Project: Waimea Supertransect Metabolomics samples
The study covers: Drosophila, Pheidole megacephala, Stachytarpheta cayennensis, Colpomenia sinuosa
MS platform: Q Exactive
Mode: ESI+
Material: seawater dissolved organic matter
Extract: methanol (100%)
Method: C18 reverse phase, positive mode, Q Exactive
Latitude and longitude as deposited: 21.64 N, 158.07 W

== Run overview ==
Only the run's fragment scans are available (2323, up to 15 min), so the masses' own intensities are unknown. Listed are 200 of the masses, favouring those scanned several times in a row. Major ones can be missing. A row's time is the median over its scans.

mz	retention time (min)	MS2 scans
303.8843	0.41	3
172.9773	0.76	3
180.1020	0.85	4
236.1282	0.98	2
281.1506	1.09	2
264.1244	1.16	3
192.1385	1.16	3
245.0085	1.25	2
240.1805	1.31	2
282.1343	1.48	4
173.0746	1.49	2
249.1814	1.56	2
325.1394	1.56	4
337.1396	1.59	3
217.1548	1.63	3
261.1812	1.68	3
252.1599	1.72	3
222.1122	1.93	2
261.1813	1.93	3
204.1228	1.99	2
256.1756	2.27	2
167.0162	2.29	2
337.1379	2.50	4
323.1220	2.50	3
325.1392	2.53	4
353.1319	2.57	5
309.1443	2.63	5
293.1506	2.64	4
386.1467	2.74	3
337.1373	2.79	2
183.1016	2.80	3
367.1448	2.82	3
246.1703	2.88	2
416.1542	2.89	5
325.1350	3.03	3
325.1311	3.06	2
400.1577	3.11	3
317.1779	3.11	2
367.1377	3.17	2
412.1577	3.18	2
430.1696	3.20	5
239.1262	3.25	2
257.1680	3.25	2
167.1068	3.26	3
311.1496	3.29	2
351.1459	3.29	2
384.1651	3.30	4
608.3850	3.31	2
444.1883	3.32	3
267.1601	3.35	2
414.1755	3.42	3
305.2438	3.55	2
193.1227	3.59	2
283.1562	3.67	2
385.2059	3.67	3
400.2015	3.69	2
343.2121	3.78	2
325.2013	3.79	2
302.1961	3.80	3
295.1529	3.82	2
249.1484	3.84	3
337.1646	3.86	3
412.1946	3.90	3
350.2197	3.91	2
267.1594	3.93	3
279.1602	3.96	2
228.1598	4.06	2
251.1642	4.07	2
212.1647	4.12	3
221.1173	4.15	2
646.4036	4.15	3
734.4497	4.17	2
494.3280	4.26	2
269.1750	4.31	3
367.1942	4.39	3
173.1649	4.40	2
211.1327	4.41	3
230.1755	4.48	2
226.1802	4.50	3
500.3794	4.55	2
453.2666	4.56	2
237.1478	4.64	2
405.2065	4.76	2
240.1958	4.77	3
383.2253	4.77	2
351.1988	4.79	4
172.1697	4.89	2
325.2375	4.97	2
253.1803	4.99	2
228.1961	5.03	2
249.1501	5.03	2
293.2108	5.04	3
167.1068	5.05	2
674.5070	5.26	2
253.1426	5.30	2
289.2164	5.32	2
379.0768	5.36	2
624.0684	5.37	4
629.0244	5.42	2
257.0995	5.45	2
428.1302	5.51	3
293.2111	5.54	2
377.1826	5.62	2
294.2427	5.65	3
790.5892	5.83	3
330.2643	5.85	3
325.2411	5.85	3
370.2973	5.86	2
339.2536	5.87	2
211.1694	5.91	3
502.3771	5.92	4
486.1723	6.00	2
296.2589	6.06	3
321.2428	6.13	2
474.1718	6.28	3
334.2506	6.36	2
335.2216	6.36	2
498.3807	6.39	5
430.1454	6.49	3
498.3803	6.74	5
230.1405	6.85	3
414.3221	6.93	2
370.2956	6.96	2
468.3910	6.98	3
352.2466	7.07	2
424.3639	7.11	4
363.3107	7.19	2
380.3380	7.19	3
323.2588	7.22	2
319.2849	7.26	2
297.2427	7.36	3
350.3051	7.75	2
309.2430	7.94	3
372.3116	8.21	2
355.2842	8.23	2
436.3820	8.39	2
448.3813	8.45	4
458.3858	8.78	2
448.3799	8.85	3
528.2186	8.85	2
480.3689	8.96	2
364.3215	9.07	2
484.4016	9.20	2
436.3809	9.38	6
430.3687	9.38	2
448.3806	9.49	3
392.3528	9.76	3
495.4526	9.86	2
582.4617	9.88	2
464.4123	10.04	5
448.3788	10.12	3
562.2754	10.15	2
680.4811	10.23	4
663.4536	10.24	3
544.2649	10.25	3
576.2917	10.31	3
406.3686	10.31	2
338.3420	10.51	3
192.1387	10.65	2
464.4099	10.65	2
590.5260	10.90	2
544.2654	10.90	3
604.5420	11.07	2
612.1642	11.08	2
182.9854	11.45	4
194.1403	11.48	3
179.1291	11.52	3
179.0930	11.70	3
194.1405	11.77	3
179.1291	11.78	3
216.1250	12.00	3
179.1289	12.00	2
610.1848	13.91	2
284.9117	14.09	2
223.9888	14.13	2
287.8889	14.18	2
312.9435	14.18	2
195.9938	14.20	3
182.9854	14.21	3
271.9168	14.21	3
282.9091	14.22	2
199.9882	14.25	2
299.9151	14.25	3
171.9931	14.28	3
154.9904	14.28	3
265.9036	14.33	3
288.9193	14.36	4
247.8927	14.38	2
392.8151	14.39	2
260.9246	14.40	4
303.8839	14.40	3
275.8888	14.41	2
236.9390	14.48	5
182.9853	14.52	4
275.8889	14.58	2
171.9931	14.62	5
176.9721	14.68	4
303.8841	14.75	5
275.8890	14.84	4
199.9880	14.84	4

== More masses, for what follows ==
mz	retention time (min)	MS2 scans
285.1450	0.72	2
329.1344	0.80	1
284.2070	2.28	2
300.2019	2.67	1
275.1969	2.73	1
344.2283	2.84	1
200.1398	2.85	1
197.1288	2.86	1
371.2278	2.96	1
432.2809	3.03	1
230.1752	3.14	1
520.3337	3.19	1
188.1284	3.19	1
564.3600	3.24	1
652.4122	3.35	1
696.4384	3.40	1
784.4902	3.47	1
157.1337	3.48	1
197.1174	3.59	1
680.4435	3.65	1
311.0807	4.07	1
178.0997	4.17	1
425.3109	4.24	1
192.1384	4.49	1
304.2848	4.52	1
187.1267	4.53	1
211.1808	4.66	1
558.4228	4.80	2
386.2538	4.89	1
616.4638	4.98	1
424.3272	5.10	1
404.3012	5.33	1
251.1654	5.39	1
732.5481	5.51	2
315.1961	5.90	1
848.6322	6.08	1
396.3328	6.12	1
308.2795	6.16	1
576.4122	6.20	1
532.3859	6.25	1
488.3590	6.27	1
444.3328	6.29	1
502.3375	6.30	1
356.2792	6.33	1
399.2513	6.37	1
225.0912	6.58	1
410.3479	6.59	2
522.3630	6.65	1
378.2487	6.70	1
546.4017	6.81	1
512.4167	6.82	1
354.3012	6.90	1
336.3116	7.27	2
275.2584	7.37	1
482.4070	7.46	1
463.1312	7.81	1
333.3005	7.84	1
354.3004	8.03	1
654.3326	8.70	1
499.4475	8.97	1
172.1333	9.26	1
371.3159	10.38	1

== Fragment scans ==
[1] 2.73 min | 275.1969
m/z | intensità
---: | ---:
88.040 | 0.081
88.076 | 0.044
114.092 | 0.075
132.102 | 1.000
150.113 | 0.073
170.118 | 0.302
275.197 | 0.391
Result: Tentatively 2-[bis(2-hydroxyethyl)amino]ethyl N-cyclohexylcarbamate, O=C(NC1CCCCC1)OCCN(CCO)CCO (C13H26N2O4, [M+H]+). Confidence 0.68.
Annotated peaks:
88.040 = C3H6NO2+
88.076 = C4H10NO+
114.092 = C6H12NO+
132.102 = C6H14NO2+
150.113 = C6H16NO3+
170.118 = C9H16NO2+
275.197 = precursor
Ranked candidates for C13H26N2O4 [M+H]+:
2-[bis(2-hydroxyethyl)amino]ethyl N-cyclohexylcarbamate, O=C(NC1CCCCC1)OCCN(CCO)CCO: 68%
none of these: 32%

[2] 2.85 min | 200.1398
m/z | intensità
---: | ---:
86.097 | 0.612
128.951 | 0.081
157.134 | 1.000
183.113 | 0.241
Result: [M+H]+ of C9H17N3O2; a weak lead is (1-oxo-1-piperidin-1-ylpropan-2-yl)urea, CC(NC(N)=O)C(=O)N1CCCCC1 or something close to it. Confidence 0.50.
Annotated peaks:
86.097 = C5H12N+
157.134 = C8H17N2O+ loss of HNCO
183.113 = C9H15N2O2+ loss of NH3
Ranked candidates for C9H17N3O2 [M+H]+:
(1-oxo-1-piperidin-1-ylpropan-2-yl)urea, CC(NC(N)=O)C(=O)N1CCCCC1: 36%
none of these: 64%

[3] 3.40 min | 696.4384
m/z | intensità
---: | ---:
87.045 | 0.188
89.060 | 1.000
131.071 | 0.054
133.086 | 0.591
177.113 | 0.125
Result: [M+NH4]+ of C30H62O16, probably HO-PEG15-OH, OCCOCCOCCOCCOCCOCCOCCOCCOCCOCCOCCOCCOCCOCCOCCO. Confidence 0.89. Class: Organooxygen compounds.
Annotated peaks:
87.045 = C4H7O2+
89.060 = C4H9O2+
131.071 = C6H11O3+
133.086 = C6H13O3+
177.113 = C8H17O4+
Ranked candidates for C30H62O16 [M+NH4]+:
HO-PEG15-OH, OCCOCCOCCOCCOCCOCCOCCOCCOCCOCCOCCOCCOCCOCCOCCO: 89%
none of these: 11%

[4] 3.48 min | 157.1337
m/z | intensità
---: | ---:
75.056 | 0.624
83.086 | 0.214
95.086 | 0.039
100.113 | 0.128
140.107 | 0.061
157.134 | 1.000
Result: Tentatively 1-cyclohexyl-3-methylurea, CNC(=O)NC1CCCCC1 (C8H16N2O, [M+H]+). Confidence 0.61.
Annotated peaks:
75.056 = C2H7N2O+ loss of C6H10
83.086 = C6H11+ loss of C2H6N2O
95.086 = C7H11+ loss of CH6N2O
100.113 = C6H14N+ loss of C2H3NO
140.107 = C8H14NO+ loss of NH3
157.134 = precursor
Ranked candidates for C8H16N2O [M+H]+:
1-cyclohexyl-3-methylurea, CNC(=O)NC1CCCCC1: 61%
none of these: 39%

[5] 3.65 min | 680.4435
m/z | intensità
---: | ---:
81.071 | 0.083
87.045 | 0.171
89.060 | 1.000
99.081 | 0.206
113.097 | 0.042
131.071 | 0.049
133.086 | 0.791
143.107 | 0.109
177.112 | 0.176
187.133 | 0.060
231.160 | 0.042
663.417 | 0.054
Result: [M+NH4]+ of C30H62O15; a weak lead is OCCOCCOCCOCCOCCOCCOCCCCOCCOCCOCCOCCOCCOCCOCCO or something close to it. Confidence 0.52. Class: Organooxygen compounds.
Annotated peaks:
81.071 = C6H9+
87.045 = C4H7O2+
89.060 = C4H9O2+
99.081 = C6H11O+
113.097 = C7H13O+
131.071 = C6H11O3+
133.086 = C6H13O3+
143.107 = C8H15O2+
177.112 = C8H17O4+
187.133 = C10H19O3+
231.160 = C12H23O4+
663.417 = C30H63O15+ loss of NH3

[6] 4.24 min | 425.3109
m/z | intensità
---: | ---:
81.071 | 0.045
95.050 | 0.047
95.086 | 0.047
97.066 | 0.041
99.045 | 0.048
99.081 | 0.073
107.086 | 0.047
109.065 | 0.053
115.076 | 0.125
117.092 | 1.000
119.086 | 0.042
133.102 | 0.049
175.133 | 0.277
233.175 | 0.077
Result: [M+H]+ of C21H44O8; probably PPG (7), CC(O)COC(C)COC(C)COC(C)COC(C)COC(C)COC(C)CO or a near isomer. Confidence 0.75.
Annotated peaks:
81.071 = C6H9+
95.050 = C6H7O+
95.086 = C7H11+
97.066 = C6H9O+
99.045 = C5H7O2+
99.081 = C6H11O+
107.086 = C8H11+
109.065 = C7H9O+
115.076 = C6H11O2+
117.092 = C6H13O2+
119.086 = C9H11+
133.102 = C10H13+
175.133 = C9H19O3+
233.175 = C12H25O4+
Ranked candidates for C21H44O8 [M+H]+:
PPG (7), CC(O)COC(C)COC(C)COC(C)COC(C)COC(C)COC(C)CO: 33%
OCCCOCCCOCCCOCCCOCCCOCCCOCCCO: 5%
CC(O)COCC(C)OCC(C)OCC(C)OCC(C)OCC(C)OCC(C)O: 4%
none of these: 58%

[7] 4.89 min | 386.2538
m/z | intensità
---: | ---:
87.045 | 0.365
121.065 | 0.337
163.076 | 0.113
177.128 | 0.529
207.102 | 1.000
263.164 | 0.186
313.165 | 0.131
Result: [M+NH4]+ of C20H32O6, probably Cc1cc(CCC(=O)OCCOCCOCCO)cc(C(C)(C)C)c1O. Confidence 0.80.
Annotated peaks:
87.045 = C4H7O2+
121.065 = C8H9O+
163.076 = C10H11O2+
177.128 = C12H17O+
207.102 = C12H15O3+
313.165 = C16H25O6+ loss of C4H11N
Ranked candidates for C20H32O6 [M+NH4]+:
Cc1cc(CCC(=O)OCCOCCOCCO)cc(C(C)(C)C)c1O: 80%
none of these: 20%

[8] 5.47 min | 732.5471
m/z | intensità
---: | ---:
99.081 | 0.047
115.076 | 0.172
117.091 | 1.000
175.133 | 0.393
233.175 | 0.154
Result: [M+NH4]+ of C36H74O13, probably PPG (12), CC(O)COC(C)COC(C)COC(C)COC(C)COC(C)COC(C)COC(C)COC(C)COC(C)COC(C)COC(C)CO. Confidence 0.79.
Annotated peaks:
99.081 = C6H11O+
115.076 = C6H11O2+
117.091 = C6H13O2+
175.133 = C9H19O3+
233.175 = C12H25O4+
Ranked candidates for C36H74O13 [M+NH4]+:
PPG (12), CC(O)COC(C)COC(C)COC(C)COC(C)COC(C)COC(C)COC(C)COC(C)COC(C)COC(C)COC(C)CO: 79%
none of these: 21%

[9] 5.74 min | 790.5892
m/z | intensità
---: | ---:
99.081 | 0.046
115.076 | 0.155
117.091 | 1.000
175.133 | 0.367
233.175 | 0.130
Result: [M+NH4]+ of C39H80O14, probably CC(O)COC(C)COC(C)COC(C)COC(C)COC(C)COC(C)COC(C)COC(C)COC(C)COC(C)COC(C)COC(C)CO. Confidence 0.76. Class: Organooxygen compounds.
Annotated peaks:
99.081 = C6H11O+
115.076 = C6H11O2+
117.091 = C6H13O2+
175.133 = C9H19O3+
233.175 = C12H25O4+
Ranked candidates for C39H80O14 [M+NH4]+:
CC(O)COC(C)COC(C)COC(C)COC(C)COC(C)COC(C)COC(C)COC(C)COC(C)COC(C)COC(C)COC(C)CO: 76%
none of these: 24%

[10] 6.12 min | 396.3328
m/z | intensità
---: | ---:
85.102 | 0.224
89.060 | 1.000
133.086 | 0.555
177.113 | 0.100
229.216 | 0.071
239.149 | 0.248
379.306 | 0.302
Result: [M+NH4]+ of C20H42O6; a weak lead is 2-[2-[2-[2-(2-decoxyethoxy)ethoxy]ethoxy]ethoxy]ethanol, CCCCCCCCCCOCCOCCOCCOCCOCCO or something close to it. Confidence 0.51. Class: Organooxygen compounds.
Annotated peaks:
85.102 = C6H13+
89.060 = C4H9O2+
133.086 = C6H13O3+
177.113 = C8H17O4+
239.149 = C10H23O6+
379.306 = C20H43O6+ loss of NH3

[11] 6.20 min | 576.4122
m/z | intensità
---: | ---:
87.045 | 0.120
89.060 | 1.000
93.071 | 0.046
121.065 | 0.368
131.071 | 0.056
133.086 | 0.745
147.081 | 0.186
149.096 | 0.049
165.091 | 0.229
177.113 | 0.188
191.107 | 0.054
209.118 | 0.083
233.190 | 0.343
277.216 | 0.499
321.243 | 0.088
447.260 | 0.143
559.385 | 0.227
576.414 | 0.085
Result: Tentatively Anapoe-X-114, CC(C)(C)CC(C)(C)c1ccc(OCCOCCOCCOCCOCCOCCOCCOCCO)cc1 (C30H54O9, [M+NH4]+). Confidence 0.53.
Annotated peaks:
87.045 = C4H7O2+
89.060 = C4H9O2+
93.071 = C7H9+
121.065 = C8H9O+
131.071 = C6H11O3+
133.086 = C6H13O3+
147.081 = C10H11O+
149.096 = C10H13O+
165.091 = C10H13O2+
177.113 = C8H17O4+
191.107 = C12H15O2+
209.118 = C12H17O3+
233.190 = C16H25O+
277.216 = C18H29O2+
447.260 = C22H39O9+
559.385 = C30H55O9+ loss of NH3
576.414 = precursor
Ranked candidates for C30H54O9 [M+NH4]+:
Anapoe-X-114, CC(C)(C)CC(C)(C)c1ccc(OCCOCCOCCOCCOCCOCCOCCOCCO)cc1: 53%
CCCCCCCCc1ccc(OCCOCCOCCOCCOCCOCCOCCOCCO)cc1: 11%
none of these: 36%

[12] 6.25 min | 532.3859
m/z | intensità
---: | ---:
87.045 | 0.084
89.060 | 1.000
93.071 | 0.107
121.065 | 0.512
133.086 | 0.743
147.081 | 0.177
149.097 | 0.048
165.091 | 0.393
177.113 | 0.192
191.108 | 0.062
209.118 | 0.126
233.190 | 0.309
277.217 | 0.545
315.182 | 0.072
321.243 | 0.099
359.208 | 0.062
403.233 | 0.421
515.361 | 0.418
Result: [M+NH4]+ of C28H50O8, probably CC(C)(C)CC(C)(C)c1ccc(OCCOCCOCCOCCOCCOCCOCCO)cc1. Confidence 0.74. Class: Benzene and substituted derivatives.
Annotated peaks:
87.045 = C4H7O2+
93.071 = C7H9+
121.065 = C8H9O+
147.081 = C10H11O+
149.097 = C10H13O+
165.091 = C10H13O2+
191.108 = C12H15O2+
209.118 = C12H17O3+
233.190 = C16H25O+
277.217 = C18H29O2+
315.182 = C16H27O6+
359.208 = C18H31O7+
515.361 = C28H51O8+ loss of NH3
Ranked candidates for C28H50O8 [M+NH4]+:
CC(C)(C)CC(C)(C)c1ccc(OCCOCCOCCOCCOCCOCCOCCO)cc1: 74%
none of these: 26%

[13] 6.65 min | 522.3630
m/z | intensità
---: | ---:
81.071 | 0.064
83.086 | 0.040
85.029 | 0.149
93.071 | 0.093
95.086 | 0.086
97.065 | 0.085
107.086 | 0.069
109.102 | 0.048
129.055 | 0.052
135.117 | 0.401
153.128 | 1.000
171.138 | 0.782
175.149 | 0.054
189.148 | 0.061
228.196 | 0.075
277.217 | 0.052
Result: [M+NH4]+ of C26H48O9; probably Rha-C10-C10, CCCCCCCC(CC(=O)O)OC(=O)CC(CCCCCCC)OC1OC(C)C(O)C(O)C1O or a near isomer. Confidence 0.75. Class: Fatty Acyls.
Annotated peaks:
81.071 = C6H9+
83.086 = C6H11+
85.029 = C4H5O2+
93.071 = C7H9+
95.086 = C7H11+
97.065 = C6H9O+
107.086 = C8H11+
109.102 = C8H13+
129.055 = C6H9O3+
135.117 = C10H15+
153.128 = C10H17O+
171.138 = C10H19O2+
175.149 = C13H19+
189.148 = C10H21O3+
228.196 = C13H26NO2+
277.217 = C18H29O2+

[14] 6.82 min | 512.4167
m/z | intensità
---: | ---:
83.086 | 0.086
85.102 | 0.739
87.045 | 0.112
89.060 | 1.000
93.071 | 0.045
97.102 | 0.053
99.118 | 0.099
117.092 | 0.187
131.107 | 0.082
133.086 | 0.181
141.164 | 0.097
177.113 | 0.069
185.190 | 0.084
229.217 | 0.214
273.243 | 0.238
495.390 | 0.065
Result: [M+NH4]+ of C26H54O8; a weak lead is Dodecylheptaglycol, CCCCCCCCCCCCOCCOCCOCCOCCOCCOCCOCCO or something close to it. Confidence 0.51. Class: Organooxygen compounds.
Annotated peaks:
83.086 = C6H11+
85.102 = C6H13+
87.045 = C4H7O2+
89.060 = C4H9O2+
93.071 = C7H9+
97.102 = C7H13+
99.118 = C7H15+
117.092 = C6H13O2+
131.107 = C7H15O2+
133.086 = C6H13O3+
141.164 = C10H21+
177.113 = C8H17O4+
185.190 = C12H25O+
229.217 = C14H29O2+
273.243 = C16H33O3+
495.390 = C26H55O8+ loss of NH3

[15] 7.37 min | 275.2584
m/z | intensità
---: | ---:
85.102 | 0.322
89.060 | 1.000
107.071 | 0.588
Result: [M+H]+ of C16H34O3; probably 2-(2-dodecoxyethoxy)ethanol, CCCCCCCCCCCCOCCOCCO or a near isomer. Confidence 0.76.
Annotated peaks:
85.102 = C6H13+
107.071 = C4H11O3+

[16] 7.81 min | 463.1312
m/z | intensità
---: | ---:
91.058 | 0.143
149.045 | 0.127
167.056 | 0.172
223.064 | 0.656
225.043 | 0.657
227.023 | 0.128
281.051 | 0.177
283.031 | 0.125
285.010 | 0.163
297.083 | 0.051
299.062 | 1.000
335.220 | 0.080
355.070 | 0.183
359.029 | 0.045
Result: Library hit: c12cccc(S(=O)(=O)N3C(C)CN(c4ccc(OC(F)(F)F)cc4)CC3C)c1CC(C(=O)O)C2; C23H25F3N2O5S; [M+H-2H2O]+. A positional isomer or stereoisomer could give the same spectrum.
Annotated peaks:
91.058 = C4H11S+
281.051 = C16H11NO2S+•
283.031 = C15H9NO3S+•
297.083 = C20H10FN2+
299.062 = C16H13NO3S+•
355.070 = C19H10F3N2O2+

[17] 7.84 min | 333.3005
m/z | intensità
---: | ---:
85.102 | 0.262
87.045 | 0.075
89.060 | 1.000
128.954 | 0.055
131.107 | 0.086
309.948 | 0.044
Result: [M+H]+ of C19H40O4; a weak lead is 2-[2-(2-tridecoxyethoxy)ethoxy]ethanol, CCCCCCCCCCCCCOCCOCCOCCO or something close to it. Confidence 0.52. Class: Organooxygen compounds.
Annotated peaks:
85.102 = C6H13+
87.045 = C4H7O2+
131.107 = C7H15O2+

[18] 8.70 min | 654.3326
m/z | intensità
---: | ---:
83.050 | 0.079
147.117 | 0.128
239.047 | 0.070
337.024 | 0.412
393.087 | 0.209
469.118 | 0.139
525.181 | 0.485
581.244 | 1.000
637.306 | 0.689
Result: Tentatively CC(C)(C)c1ccc(OP2(=O)OCC3(CO2)COP(=O)(Oc2ccc(C(C)(C)C)cc2C(C)(C)C)OC3)c(C(C)(C)C)c1 (C33H50O8P2, [M+NH4]+). Confidence 0.66. Class: Organic phosphoric acids and derivatives.
Annotated peaks:
83.050 = C5H7O+
147.117 = C11H15+
239.047 = C11H12O4P+
337.024 = C11H15O8P2+
393.087 = C15H23O8P2+
469.118 = C21H27O8P2+
525.181 = C25H35O8P2+
581.244 = C29H43O8P2+ loss of C4H11N
637.306 = C33H51O8P2+ loss of NH3
Ranked candidates for C33H50O8P2 [M+NH4]+:
CC(C)(C)c1ccc(OP2(=O)OCC3(CO2)COP(=O)(Oc2ccc(C(C)(C)C)cc2C(C)(C)C)OC3)c(C(C)(C)C)c1: 66%
none of these: 34%

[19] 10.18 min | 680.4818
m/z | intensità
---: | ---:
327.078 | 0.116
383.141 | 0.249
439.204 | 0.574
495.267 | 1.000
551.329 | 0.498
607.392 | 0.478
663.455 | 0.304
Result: [M+NH4]+ of C42H63O4P, probably Tris(2,4-di-tert-butylphenyl)phosphate, CC(C)(C)c1ccc(OP(=O)(Oc2ccc(C(C)(C)C)cc2C(C)(C)C)Oc2ccc(C(C)(C)C)cc2C(C)(C)C)c(C(C)(C)C)c1. Confidence 0.84. Class: Organic phosphoric acids and derivatives.
Annotated peaks:
383.141 = C22H24O4P+
439.204 = C26H32O4P+
495.267 = C30H40O4P+
551.329 = C34H48O4P+
607.392 = C38H56O4P+ loss of C4H11N
663.455 = C42H64O4P+ loss of NH3
Ranked candidates for C42H63O4P [M+NH4]+:
Tris(2,4-di-tert-butylphenyl)phosphate, CC(C)(C)c1ccc(OP(=O)(Oc2ccc(C(C)(C)C)cc2C(C)(C)C)Oc2ccc(C(C)(C)C)cc2C(C)(C)C)c(C(C)(C)C)c1: 84%
none of these: 16%

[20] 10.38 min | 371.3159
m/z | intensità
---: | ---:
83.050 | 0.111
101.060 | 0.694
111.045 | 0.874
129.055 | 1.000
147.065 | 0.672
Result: Di(2-ethylhexyl) adipate, C22H42O4, [M+H]+, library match (level 2). SMILES C(C)CCC(CC)COC(=O)CCCCC(=O)OCC(CC)CCCC Regioisomers cannot be ruled out by MS2. Belongs to Fatty Acyls.
Annotated peaks:
83.050 = C5H7O+
101.060 = C5H9O2+
111.045 = C6H7O2+
129.055 = C6H9O3+
147.065 = C6H11O4+

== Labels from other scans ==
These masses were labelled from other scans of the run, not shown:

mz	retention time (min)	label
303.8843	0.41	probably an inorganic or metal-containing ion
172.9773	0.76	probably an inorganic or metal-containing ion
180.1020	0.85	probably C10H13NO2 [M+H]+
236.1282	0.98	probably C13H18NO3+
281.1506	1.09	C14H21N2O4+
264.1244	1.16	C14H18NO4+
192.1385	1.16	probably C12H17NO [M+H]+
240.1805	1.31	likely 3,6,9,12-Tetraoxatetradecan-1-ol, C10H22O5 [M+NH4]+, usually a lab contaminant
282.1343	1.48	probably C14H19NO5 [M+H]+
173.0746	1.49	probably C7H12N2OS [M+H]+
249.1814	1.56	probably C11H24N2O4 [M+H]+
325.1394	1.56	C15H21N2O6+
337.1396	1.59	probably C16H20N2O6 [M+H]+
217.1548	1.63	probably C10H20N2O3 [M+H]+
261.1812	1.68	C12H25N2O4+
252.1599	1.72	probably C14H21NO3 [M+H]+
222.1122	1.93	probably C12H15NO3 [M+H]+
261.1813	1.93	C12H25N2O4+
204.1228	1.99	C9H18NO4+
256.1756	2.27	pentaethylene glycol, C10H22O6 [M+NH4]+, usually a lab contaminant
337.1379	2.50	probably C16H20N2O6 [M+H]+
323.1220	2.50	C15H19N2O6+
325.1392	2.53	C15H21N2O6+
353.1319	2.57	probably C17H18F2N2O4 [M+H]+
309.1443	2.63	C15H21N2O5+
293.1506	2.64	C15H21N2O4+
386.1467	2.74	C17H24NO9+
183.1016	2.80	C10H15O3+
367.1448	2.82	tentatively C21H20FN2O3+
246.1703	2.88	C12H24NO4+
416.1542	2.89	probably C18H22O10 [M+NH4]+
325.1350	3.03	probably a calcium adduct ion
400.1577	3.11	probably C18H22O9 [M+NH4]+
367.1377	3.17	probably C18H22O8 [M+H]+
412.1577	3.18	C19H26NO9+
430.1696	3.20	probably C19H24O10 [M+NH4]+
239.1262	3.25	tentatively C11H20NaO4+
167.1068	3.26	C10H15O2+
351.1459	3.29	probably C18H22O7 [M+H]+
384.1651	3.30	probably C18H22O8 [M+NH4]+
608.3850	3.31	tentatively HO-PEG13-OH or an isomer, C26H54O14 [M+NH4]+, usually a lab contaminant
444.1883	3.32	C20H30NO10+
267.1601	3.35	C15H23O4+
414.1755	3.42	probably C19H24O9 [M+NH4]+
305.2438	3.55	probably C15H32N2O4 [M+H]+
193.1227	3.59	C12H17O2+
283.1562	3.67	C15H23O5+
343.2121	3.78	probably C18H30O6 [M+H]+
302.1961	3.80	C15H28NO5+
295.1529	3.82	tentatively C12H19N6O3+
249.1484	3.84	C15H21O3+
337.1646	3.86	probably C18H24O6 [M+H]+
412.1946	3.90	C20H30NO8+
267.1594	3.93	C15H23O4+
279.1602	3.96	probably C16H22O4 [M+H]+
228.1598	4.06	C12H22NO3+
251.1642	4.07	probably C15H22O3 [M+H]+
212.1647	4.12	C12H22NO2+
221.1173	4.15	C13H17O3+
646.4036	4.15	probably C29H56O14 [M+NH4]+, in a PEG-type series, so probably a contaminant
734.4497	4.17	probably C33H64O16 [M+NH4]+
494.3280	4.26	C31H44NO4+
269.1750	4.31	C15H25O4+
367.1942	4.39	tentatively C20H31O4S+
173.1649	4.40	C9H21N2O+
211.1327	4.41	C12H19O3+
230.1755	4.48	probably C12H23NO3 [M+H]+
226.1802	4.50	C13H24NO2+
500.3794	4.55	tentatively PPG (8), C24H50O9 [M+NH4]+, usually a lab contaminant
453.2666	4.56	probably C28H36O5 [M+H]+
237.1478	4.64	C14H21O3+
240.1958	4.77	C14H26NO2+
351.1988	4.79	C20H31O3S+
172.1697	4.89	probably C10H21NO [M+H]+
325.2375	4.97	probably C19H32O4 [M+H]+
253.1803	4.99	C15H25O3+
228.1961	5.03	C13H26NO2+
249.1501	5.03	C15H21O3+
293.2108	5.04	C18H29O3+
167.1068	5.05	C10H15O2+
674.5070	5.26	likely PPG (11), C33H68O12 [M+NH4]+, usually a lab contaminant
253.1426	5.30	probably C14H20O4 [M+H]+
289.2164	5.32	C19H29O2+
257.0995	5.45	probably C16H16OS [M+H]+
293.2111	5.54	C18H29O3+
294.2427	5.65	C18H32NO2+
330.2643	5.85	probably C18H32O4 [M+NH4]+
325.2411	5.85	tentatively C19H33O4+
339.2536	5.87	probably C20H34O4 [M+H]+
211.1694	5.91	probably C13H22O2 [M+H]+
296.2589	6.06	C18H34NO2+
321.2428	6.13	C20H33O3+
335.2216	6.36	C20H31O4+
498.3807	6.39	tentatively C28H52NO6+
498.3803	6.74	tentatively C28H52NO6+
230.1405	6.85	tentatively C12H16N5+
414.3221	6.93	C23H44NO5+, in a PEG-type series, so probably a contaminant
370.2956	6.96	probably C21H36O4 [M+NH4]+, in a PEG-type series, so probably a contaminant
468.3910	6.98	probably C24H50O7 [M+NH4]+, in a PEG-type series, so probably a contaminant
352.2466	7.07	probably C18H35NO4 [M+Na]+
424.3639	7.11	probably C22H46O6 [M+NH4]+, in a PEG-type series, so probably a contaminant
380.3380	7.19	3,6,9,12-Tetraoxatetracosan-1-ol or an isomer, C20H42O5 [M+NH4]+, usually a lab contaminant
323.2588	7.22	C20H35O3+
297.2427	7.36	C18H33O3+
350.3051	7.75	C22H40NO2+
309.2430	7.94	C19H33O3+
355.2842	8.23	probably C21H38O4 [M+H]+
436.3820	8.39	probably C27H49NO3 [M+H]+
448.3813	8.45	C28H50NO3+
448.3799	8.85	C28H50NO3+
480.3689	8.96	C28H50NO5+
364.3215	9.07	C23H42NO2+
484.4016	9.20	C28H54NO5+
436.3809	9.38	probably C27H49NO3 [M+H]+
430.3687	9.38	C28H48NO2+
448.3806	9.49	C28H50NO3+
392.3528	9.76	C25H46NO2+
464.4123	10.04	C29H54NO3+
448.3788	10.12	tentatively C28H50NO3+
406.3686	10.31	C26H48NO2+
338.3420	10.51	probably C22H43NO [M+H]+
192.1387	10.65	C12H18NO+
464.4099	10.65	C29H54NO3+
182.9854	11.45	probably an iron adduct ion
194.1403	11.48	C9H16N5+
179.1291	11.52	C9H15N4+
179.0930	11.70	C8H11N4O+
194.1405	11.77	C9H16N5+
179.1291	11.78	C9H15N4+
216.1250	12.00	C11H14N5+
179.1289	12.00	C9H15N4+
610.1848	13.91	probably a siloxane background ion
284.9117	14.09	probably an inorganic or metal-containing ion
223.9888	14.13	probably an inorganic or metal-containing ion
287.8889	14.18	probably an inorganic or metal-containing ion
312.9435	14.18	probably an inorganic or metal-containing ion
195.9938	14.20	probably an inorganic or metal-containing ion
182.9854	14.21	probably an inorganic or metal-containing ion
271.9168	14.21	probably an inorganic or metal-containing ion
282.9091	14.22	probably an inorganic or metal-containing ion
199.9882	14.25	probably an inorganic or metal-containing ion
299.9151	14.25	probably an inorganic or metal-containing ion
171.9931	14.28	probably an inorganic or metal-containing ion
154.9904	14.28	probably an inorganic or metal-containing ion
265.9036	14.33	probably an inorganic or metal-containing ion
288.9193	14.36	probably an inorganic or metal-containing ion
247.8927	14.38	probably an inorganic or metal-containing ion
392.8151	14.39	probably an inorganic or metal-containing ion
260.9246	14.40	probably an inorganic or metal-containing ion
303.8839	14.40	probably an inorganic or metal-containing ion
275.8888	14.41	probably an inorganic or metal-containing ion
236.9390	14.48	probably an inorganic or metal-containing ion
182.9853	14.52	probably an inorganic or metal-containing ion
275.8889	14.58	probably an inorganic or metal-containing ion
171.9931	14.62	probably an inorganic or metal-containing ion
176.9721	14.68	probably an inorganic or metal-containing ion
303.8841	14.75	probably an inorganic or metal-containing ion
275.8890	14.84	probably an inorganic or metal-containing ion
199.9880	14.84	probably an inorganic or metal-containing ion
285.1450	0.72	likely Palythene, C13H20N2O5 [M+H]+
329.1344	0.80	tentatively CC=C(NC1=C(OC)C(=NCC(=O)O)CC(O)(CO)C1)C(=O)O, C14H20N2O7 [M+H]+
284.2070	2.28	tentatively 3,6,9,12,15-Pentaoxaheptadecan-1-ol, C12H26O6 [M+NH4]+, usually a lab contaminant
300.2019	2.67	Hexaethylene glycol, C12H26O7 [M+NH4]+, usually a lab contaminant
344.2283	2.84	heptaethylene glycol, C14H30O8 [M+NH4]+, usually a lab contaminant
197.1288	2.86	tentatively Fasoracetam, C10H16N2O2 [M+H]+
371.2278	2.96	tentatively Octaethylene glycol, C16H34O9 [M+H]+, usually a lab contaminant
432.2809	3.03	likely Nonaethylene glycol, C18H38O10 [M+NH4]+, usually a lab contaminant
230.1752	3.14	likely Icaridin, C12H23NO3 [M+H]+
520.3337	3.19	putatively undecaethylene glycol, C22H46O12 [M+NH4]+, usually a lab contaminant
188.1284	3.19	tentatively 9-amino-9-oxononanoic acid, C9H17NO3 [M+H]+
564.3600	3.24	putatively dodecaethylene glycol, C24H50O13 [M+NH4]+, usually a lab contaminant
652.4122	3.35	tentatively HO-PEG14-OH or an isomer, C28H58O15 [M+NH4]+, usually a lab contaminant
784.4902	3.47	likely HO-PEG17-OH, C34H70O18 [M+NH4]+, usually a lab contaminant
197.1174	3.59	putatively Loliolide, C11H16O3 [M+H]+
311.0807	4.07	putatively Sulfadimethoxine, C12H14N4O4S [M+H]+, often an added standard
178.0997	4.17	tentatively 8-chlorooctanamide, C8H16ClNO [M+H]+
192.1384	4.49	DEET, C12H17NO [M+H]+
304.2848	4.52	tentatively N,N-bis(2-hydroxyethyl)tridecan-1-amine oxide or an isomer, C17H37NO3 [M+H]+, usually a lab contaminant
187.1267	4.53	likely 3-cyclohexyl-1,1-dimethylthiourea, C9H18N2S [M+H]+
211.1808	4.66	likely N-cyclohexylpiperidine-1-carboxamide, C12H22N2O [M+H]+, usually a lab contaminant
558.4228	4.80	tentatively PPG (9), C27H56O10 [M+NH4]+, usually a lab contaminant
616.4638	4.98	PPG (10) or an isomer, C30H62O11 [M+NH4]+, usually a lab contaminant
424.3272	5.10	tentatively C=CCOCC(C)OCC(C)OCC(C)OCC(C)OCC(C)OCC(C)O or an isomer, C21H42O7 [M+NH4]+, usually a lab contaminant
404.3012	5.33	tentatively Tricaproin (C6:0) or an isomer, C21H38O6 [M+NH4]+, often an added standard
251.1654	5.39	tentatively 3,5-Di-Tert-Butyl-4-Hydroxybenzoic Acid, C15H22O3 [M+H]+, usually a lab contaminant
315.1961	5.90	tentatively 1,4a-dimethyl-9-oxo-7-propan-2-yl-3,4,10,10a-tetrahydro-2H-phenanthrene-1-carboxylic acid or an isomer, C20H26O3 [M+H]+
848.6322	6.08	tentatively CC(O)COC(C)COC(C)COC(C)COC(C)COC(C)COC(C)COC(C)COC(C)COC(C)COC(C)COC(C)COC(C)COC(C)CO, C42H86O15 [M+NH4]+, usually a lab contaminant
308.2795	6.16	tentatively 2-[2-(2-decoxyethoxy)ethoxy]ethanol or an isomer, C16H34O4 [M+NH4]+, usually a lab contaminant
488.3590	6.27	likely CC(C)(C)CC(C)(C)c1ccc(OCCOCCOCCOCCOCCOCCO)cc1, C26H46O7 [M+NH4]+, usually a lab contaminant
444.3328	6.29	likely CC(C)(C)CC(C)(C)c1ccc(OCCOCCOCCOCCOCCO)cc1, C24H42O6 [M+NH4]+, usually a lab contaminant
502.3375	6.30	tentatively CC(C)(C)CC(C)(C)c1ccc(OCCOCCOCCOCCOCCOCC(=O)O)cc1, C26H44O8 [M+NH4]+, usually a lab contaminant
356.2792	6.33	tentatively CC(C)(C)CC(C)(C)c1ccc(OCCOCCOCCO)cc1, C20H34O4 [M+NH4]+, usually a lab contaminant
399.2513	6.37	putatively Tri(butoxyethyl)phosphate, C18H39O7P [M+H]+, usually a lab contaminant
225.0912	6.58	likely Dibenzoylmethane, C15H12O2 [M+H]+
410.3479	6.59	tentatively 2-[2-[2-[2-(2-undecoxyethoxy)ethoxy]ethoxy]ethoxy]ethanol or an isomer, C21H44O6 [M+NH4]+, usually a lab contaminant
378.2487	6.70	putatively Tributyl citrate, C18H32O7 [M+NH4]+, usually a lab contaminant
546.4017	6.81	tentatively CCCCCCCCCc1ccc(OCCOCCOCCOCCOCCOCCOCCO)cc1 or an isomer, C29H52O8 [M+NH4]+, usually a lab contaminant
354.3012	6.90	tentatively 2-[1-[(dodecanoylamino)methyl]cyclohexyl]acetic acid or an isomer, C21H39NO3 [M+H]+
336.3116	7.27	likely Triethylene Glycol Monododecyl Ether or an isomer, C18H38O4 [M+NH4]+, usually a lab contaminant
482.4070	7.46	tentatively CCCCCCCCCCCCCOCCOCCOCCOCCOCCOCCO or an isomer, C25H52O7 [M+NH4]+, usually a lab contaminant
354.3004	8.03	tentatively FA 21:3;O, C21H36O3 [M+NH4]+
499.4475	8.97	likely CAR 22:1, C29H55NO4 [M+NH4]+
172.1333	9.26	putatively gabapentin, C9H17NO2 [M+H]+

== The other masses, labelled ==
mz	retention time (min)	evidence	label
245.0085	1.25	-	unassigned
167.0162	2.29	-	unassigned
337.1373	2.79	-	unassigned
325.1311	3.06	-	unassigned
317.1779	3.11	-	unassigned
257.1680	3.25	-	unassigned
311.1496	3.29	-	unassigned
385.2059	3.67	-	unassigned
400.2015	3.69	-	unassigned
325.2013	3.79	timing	probably [M+H-H2O]+ of the molecule that gives 343.2121 (C18H30O6)
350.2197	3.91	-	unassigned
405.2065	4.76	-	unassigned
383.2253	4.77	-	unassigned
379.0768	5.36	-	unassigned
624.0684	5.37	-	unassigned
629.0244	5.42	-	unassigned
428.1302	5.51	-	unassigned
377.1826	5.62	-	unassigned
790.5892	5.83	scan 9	likely CC(O)COC(C)COC(C)COC(C)COC(C)COC(C)COC(C)COC(C)COC(C)COC(C)COC(C)COC(C)COC(C)CO, C39H80O14 [M+NH4]+, usually a lab contaminant
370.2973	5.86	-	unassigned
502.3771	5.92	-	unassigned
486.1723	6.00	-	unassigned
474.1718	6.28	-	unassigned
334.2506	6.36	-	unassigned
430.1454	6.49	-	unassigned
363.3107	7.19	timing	probably [M+H]+ of the molecule that gives 380.3380 (3,6,9,12-Tetraoxatetracosan-1-ol or an isomer), usually a lab contaminant
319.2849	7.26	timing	probably [M+H]+ of the molecule that gives 336.3116 (likely Triethylene Glycol Monododecyl Ether or an isomer), usually a lab contaminant
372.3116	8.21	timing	probably [M+NH4]+ of the molecule that gives 355.2842 (C21H38O4)
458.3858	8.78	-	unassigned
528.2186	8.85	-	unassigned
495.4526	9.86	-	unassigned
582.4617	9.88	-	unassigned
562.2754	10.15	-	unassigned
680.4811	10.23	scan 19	likely Tris(2,4-di-tert-butylphenyl)phosphate, C42H63O4P [M+NH4]+, usually a lab contaminant
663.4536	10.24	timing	probably [M+H]+ of the molecule that gives 680.4811 (likely Tris(2,4-di-tert-butylphenyl)phosphate), usually a lab contaminant
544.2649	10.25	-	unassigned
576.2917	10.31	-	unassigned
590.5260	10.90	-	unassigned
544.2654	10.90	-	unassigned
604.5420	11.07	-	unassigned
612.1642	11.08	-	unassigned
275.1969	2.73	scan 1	tentatively 2-[bis(2-hydroxyethyl)amino]ethyl N-cyclohexylcarbamate, C13H26N2O4 [M+H]+, usually a lab contaminant
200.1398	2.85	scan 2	tentatively (1-oxo-1-piperidin-1-ylpropan-2-yl)urea or an isomer, C9H17N3O2 [M+H]+
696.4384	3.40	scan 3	likely HO-PEG15-OH, C30H62O16 [M+NH4]+, usually a lab contaminant
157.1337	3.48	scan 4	tentatively 1-cyclohexyl-3-methylurea, C8H16N2O [M+H]+, usually a lab contaminant
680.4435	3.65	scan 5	tentatively OCCOCCOCCOCCOCCOCCOCCCCOCCOCCOCCOCCOCCOCCOCCO or an isomer, C30H62O15 [M+NH4]+, usually a lab contaminant
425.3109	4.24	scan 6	likely PPG (7) or an isomer, C21H44O8 [M+H]+, usually a lab contaminant
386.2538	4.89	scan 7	likely Cc1cc(CCC(=O)OCCOCCOCCO)cc(C(C)(C)C)c1O, C20H32O6 [M+NH4]+, usually a lab contaminant
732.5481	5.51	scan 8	likely PPG (12), C36H74O13 [M+NH4]+, usually a lab contaminant
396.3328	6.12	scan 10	tentatively 2-[2-[2-[2-(2-decoxyethoxy)ethoxy]ethoxy]ethoxy]ethanol or an isomer, C20H42O6 [M+NH4]+, usually a lab contaminant
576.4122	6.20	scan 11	tentatively Anapoe-X-114, C30H54O9 [M+NH4]+, usually a lab contaminant
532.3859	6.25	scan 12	likely CC(C)(C)CC(C)(C)c1ccc(OCCOCCOCCOCCOCCOCCOCCO)cc1, C28H50O8 [M+NH4]+, usually a lab contaminant
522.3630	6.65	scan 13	likely Rha-C10-C10 or an isomer, C26H48O9 [M+NH4]+
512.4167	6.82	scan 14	tentatively Dodecylheptaglycol or an isomer, C26H54O8 [M+NH4]+, usually a lab contaminant
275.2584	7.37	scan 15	likely 2-(2-dodecoxyethoxy)ethanol or an isomer, C16H34O3 [M+H]+, usually a lab contaminant
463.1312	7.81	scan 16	putatively CC1CN(c2ccc(OC(F)(F)F)cc2)CC(C)N1S(=O)(=O)c1cccc2c1CC(C(=O)O)C2, C23H25F3N2O5S [M+H-2H2O]+
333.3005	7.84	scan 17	tentatively 2-[2-(2-tridecoxyethoxy)ethoxy]ethanol or an isomer, C19H40O4 [M+H]+, usually a lab contaminant
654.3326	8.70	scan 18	tentatively CC(C)(C)c1ccc(OP2(=O)OCC3(CO2)COP(=O)(Oc2ccc(C(C)(C)C)cc2C(C)(C)C)OC3)c(C(C)(C)C)c1, C33H50O8P2 [M+NH4]+, usually a lab contaminant
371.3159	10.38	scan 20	putatively Di(2-ethylhexyl) adipate, C22H42O4 [M+H]+, usually a lab contaminant

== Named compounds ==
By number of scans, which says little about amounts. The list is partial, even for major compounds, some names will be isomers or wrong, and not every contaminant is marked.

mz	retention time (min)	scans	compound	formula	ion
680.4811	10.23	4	likely Tris(2,4-di-tert-butylphenyl)phosphate, usually a lab contaminant	C42H63O4P	[M+NH4]+
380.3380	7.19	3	3,6,9,12-Tetraoxatetracosan-1-ol or an isomer, usually a lab contaminant	C20H42O5	[M+NH4]+
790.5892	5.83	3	likely CC(O)COC(C)COC(C)COC(C)COC(C)COC(C)COC(C)COC(C)COC(C)COC(C)COC(C)COC(C)COC(C)CO, usually a lab contaminant	C39H80O14	[M+NH4]+
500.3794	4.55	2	tentatively PPG (8), usually a lab contaminant	C24H50O9	[M+NH4]+
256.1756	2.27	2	pentaethylene glycol, usually a lab contaminant	C10H22O6	[M+NH4]+
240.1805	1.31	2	likely 3,6,9,12-Tetraoxatetradecan-1-ol, usually a lab contaminant	C10H22O5	[M+NH4]+
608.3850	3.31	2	tentatively HO-PEG13-OH or an isomer, usually a lab contaminant	C26H54O14	[M+NH4]+
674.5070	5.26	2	likely PPG (11), usually a lab contaminant	C33H68O12	[M+NH4]+
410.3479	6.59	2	tentatively 2-[2-[2-[2-(2-undecoxyethoxy)ethoxy]ethoxy]ethoxy]ethanol or an isomer, usually a lab contaminant	C21H44O6	[M+NH4]+
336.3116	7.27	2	likely Triethylene Glycol Monododecyl Ether or an isomer, usually a lab contaminant	C18H38O4	[M+NH4]+
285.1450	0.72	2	likely Palythene	C13H20N2O5	[M+H]+
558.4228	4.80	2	tentatively PPG (9), usually a lab contaminant	C27H56O10	[M+NH4]+
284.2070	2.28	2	tentatively 3,6,9,12,15-Pentaoxaheptadecan-1-ol, usually a lab contaminant	C12H26O6	[M+NH4]+
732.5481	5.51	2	likely PPG (12), usually a lab contaminant	C36H74O13	[M+NH4]+
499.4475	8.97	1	likely CAR 22:1	C29H55NO4	[M+NH4]+
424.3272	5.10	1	tentatively C=CCOCC(C)OCC(C)OCC(C)OCC(C)OCC(C)OCC(C)O or an isomer, usually a lab contaminant	C21H42O7	[M+NH4]+
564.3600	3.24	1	putatively dodecaethylene glycol, usually a lab contaminant	C24H50O13	[M+NH4]+
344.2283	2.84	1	heptaethylene glycol, usually a lab contaminant	C14H30O8	[M+NH4]+
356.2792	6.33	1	tentatively CC(C)(C)CC(C)(C)c1ccc(OCCOCCOCCO)cc1, usually a lab contaminant	C20H34O4	[M+NH4]+
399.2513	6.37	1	putatively Tri(butoxyethyl)phosphate, usually a lab contaminant	C18H39O7P	[M+H]+
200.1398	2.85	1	tentatively (1-oxo-1-piperidin-1-ylpropan-2-yl)urea or an isomer	C9H17N3O2	[M+H]+
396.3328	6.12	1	tentatively 2-[2-[2-[2-(2-decoxyethoxy)ethoxy]ethoxy]ethoxy]ethanol or an isomer, usually a lab contaminant	C20H42O6	[M+NH4]+
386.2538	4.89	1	likely Cc1cc(CCC(=O)OCCOCCOCCO)cc(C(C)(C)C)c1O, usually a lab contaminant	C20H32O6	[M+NH4]+
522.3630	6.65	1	likely Rha-C10-C10 or an isomer	C26H48O9	[M+NH4]+
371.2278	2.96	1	tentatively Octaethylene glycol, usually a lab contaminant	C16H34O9	[M+H]+
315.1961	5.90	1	tentatively 1,4a-dimethyl-9-oxo-7-propan-2-yl-3,4,10,10a-tetrahydro-2H-phenanthrene-1-carboxylic acid or an isomer	C20H26O3	[M+H]+
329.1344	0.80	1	tentatively CC=C(NC1=C(OC)C(=NCC(=O)O)CC(O)(CO)C1)C(=O)O	C14H20N2O7	[M+H]+
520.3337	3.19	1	putatively undecaethylene glycol, usually a lab contaminant	C22H46O12	[M+NH4]+
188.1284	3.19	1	tentatively 9-amino-9-oxononanoic acid	C9H17NO3	[M+H]+
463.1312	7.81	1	putatively CC1CN(c2ccc(OC(F)(F)F)cc2)CC(C)N1S(=O)(=O)c1cccc2c1CC(C(=O)O)C2	C23H25F3N2O5S	[M+H-2H2O]+
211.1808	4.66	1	likely N-cyclohexylpiperidine-1-carboxamide, usually a lab contaminant	C12H22N2O	[M+H]+
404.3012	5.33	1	tentatively Tricaproin (C6:0) or an isomer, often an added standard	C21H38O6	[M+NH4]+
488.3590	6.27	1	likely CC(C)(C)CC(C)(C)c1ccc(OCCOCCOCCOCCOCCOCCO)cc1, usually a lab contaminant	C26H46O7	[M+NH4]+
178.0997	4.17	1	tentatively 8-chlorooctanamide	C8H16ClNO	[M+H]+
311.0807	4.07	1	putatively Sulfadimethoxine, often an added standard	C12H14N4O4S	[M+H]+
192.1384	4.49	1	DEET	C12H17NO	[M+H]+
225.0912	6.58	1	likely Dibenzoylmethane	C15H12O2	[M+H]+
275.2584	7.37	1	likely 2-(2-dodecoxyethoxy)ethanol or an isomer, usually a lab contaminant	C16H34O3	[M+H]+
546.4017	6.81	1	tentatively CCCCCCCCCc1ccc(OCCOCCOCCOCCOCCOCCOCCO)cc1 or an isomer, usually a lab contaminant	C29H52O8	[M+NH4]+
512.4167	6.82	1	tentatively Dodecylheptaglycol or an isomer, usually a lab contaminant	C26H54O8	[M+NH4]+
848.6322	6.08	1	tentatively CC(O)COC(C)COC(C)COC(C)COC(C)COC(C)COC(C)COC(C)COC(C)COC(C)COC(C)COC(C)COC(C)COC(C)CO, usually a lab contaminant	C42H86O15	[M+NH4]+
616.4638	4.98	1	PPG (10) or an isomer, usually a lab contaminant	C30H62O11	[M+NH4]+
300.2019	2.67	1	Hexaethylene glycol, usually a lab contaminant	C12H26O7	[M+NH4]+
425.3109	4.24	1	likely PPG (7) or an isomer, usually a lab contaminant	C21H44O8	[M+H]+
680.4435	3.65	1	tentatively OCCOCCOCCOCCOCCOCCOCCCCOCCOCCOCCOCCOCCOCCOCCO or an isomer, usually a lab contaminant	C30H62O15	[M+NH4]+
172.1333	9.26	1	putatively gabapentin	C9H17NO2	[M+H]+
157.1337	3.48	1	tentatively 1-cyclohexyl-3-methylurea, usually a lab contaminant	C8H16N2O	[M+H]+
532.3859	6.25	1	likely CC(C)(C)CC(C)(C)c1ccc(OCCOCCOCCOCCOCCOCCOCCO)cc1, usually a lab contaminant	C28H50O8	[M+NH4]+
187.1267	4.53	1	likely 3-cyclohexyl-1,1-dimethylthiourea	C9H18N2S	[M+H]+
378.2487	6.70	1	putatively Tributyl citrate, usually a lab contaminant	C18H32O7	[M+NH4]+
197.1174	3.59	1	putatively Loliolide	C11H16O3	[M+H]+
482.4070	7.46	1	tentatively CCCCCCCCCCCCCOCCOCCOCCOCCOCCOCCO or an isomer, usually a lab contaminant	C25H52O7	[M+NH4]+
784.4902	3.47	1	likely HO-PEG17-OH, usually a lab contaminant	C34H70O18	[M+NH4]+
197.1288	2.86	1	tentatively Fasoracetam	C10H16N2O2	[M+H]+
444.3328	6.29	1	likely CC(C)(C)CC(C)(C)c1ccc(OCCOCCOCCOCCOCCO)cc1, usually a lab contaminant	C24H42O6	[M+NH4]+
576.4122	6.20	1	tentatively Anapoe-X-114, usually a lab contaminant	C30H54O9	[M+NH4]+
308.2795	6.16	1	tentatively 2-[2-(2-decoxyethoxy)ethoxy]ethanol or an isomer, usually a lab contaminant	C16H34O4	[M+NH4]+
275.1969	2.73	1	tentatively 2-[bis(2-hydroxyethyl)amino]ethyl N-cyclohexylcarbamate, usually a lab contaminant	C13H26N2O4	[M+H]+
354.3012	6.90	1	tentatively 2-[1-[(dodecanoylamino)methyl]cyclohexyl]acetic acid or an isomer	C21H39NO3	[M+H]+
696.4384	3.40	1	likely HO-PEG15-OH, usually a lab contaminant	C30H62O16	[M+NH4]+
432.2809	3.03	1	likely Nonaethylene glycol, usually a lab contaminant	C18H38O10	[M+NH4]+
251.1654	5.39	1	tentatively 3,5-Di-Tert-Butyl-4-Hydroxybenzoic Acid, usually a lab contaminant	C15H22O3	[M+H]+
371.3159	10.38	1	putatively Di(2-ethylhexyl) adipate, usually a lab contaminant	C22H42O4	[M+H]+
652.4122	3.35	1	tentatively HO-PEG14-OH or an isomer, usually a lab contaminant	C28H58O15	[M+NH4]+
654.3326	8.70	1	tentatively CC(C)(C)c1ccc(OP2(=O)OCC3(CO2)COP(=O)(Oc2ccc(C(C)(C)C)cc2C(C)(C)C)OC3)c(C(C)(C)C)c1, usually a lab contaminant	C33H50O8P2	[M+NH4]+
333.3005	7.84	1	tentatively 2-[2-(2-tridecoxyethoxy)ethoxy]ethanol or an isomer, usually a lab contaminant	C19H40O4	[M+H]+
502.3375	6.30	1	tentatively CC(C)(C)CC(C)(C)c1ccc(OCCOCCOCCOCCOCCOCC(=O)O)cc1, usually a lab contaminant	C26H44O8	[M+NH4]+
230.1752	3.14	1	likely Icaridin	C12H23NO3	[M+H]+
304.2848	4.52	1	tentatively N,N-bis(2-hydroxyethyl)tridecan-1-amine oxide or an isomer, usually a lab contaminant	C17H37NO3	[M+H]+
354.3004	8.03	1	tentatively FA 21:3;O	C21H36O3	[M+NH4]+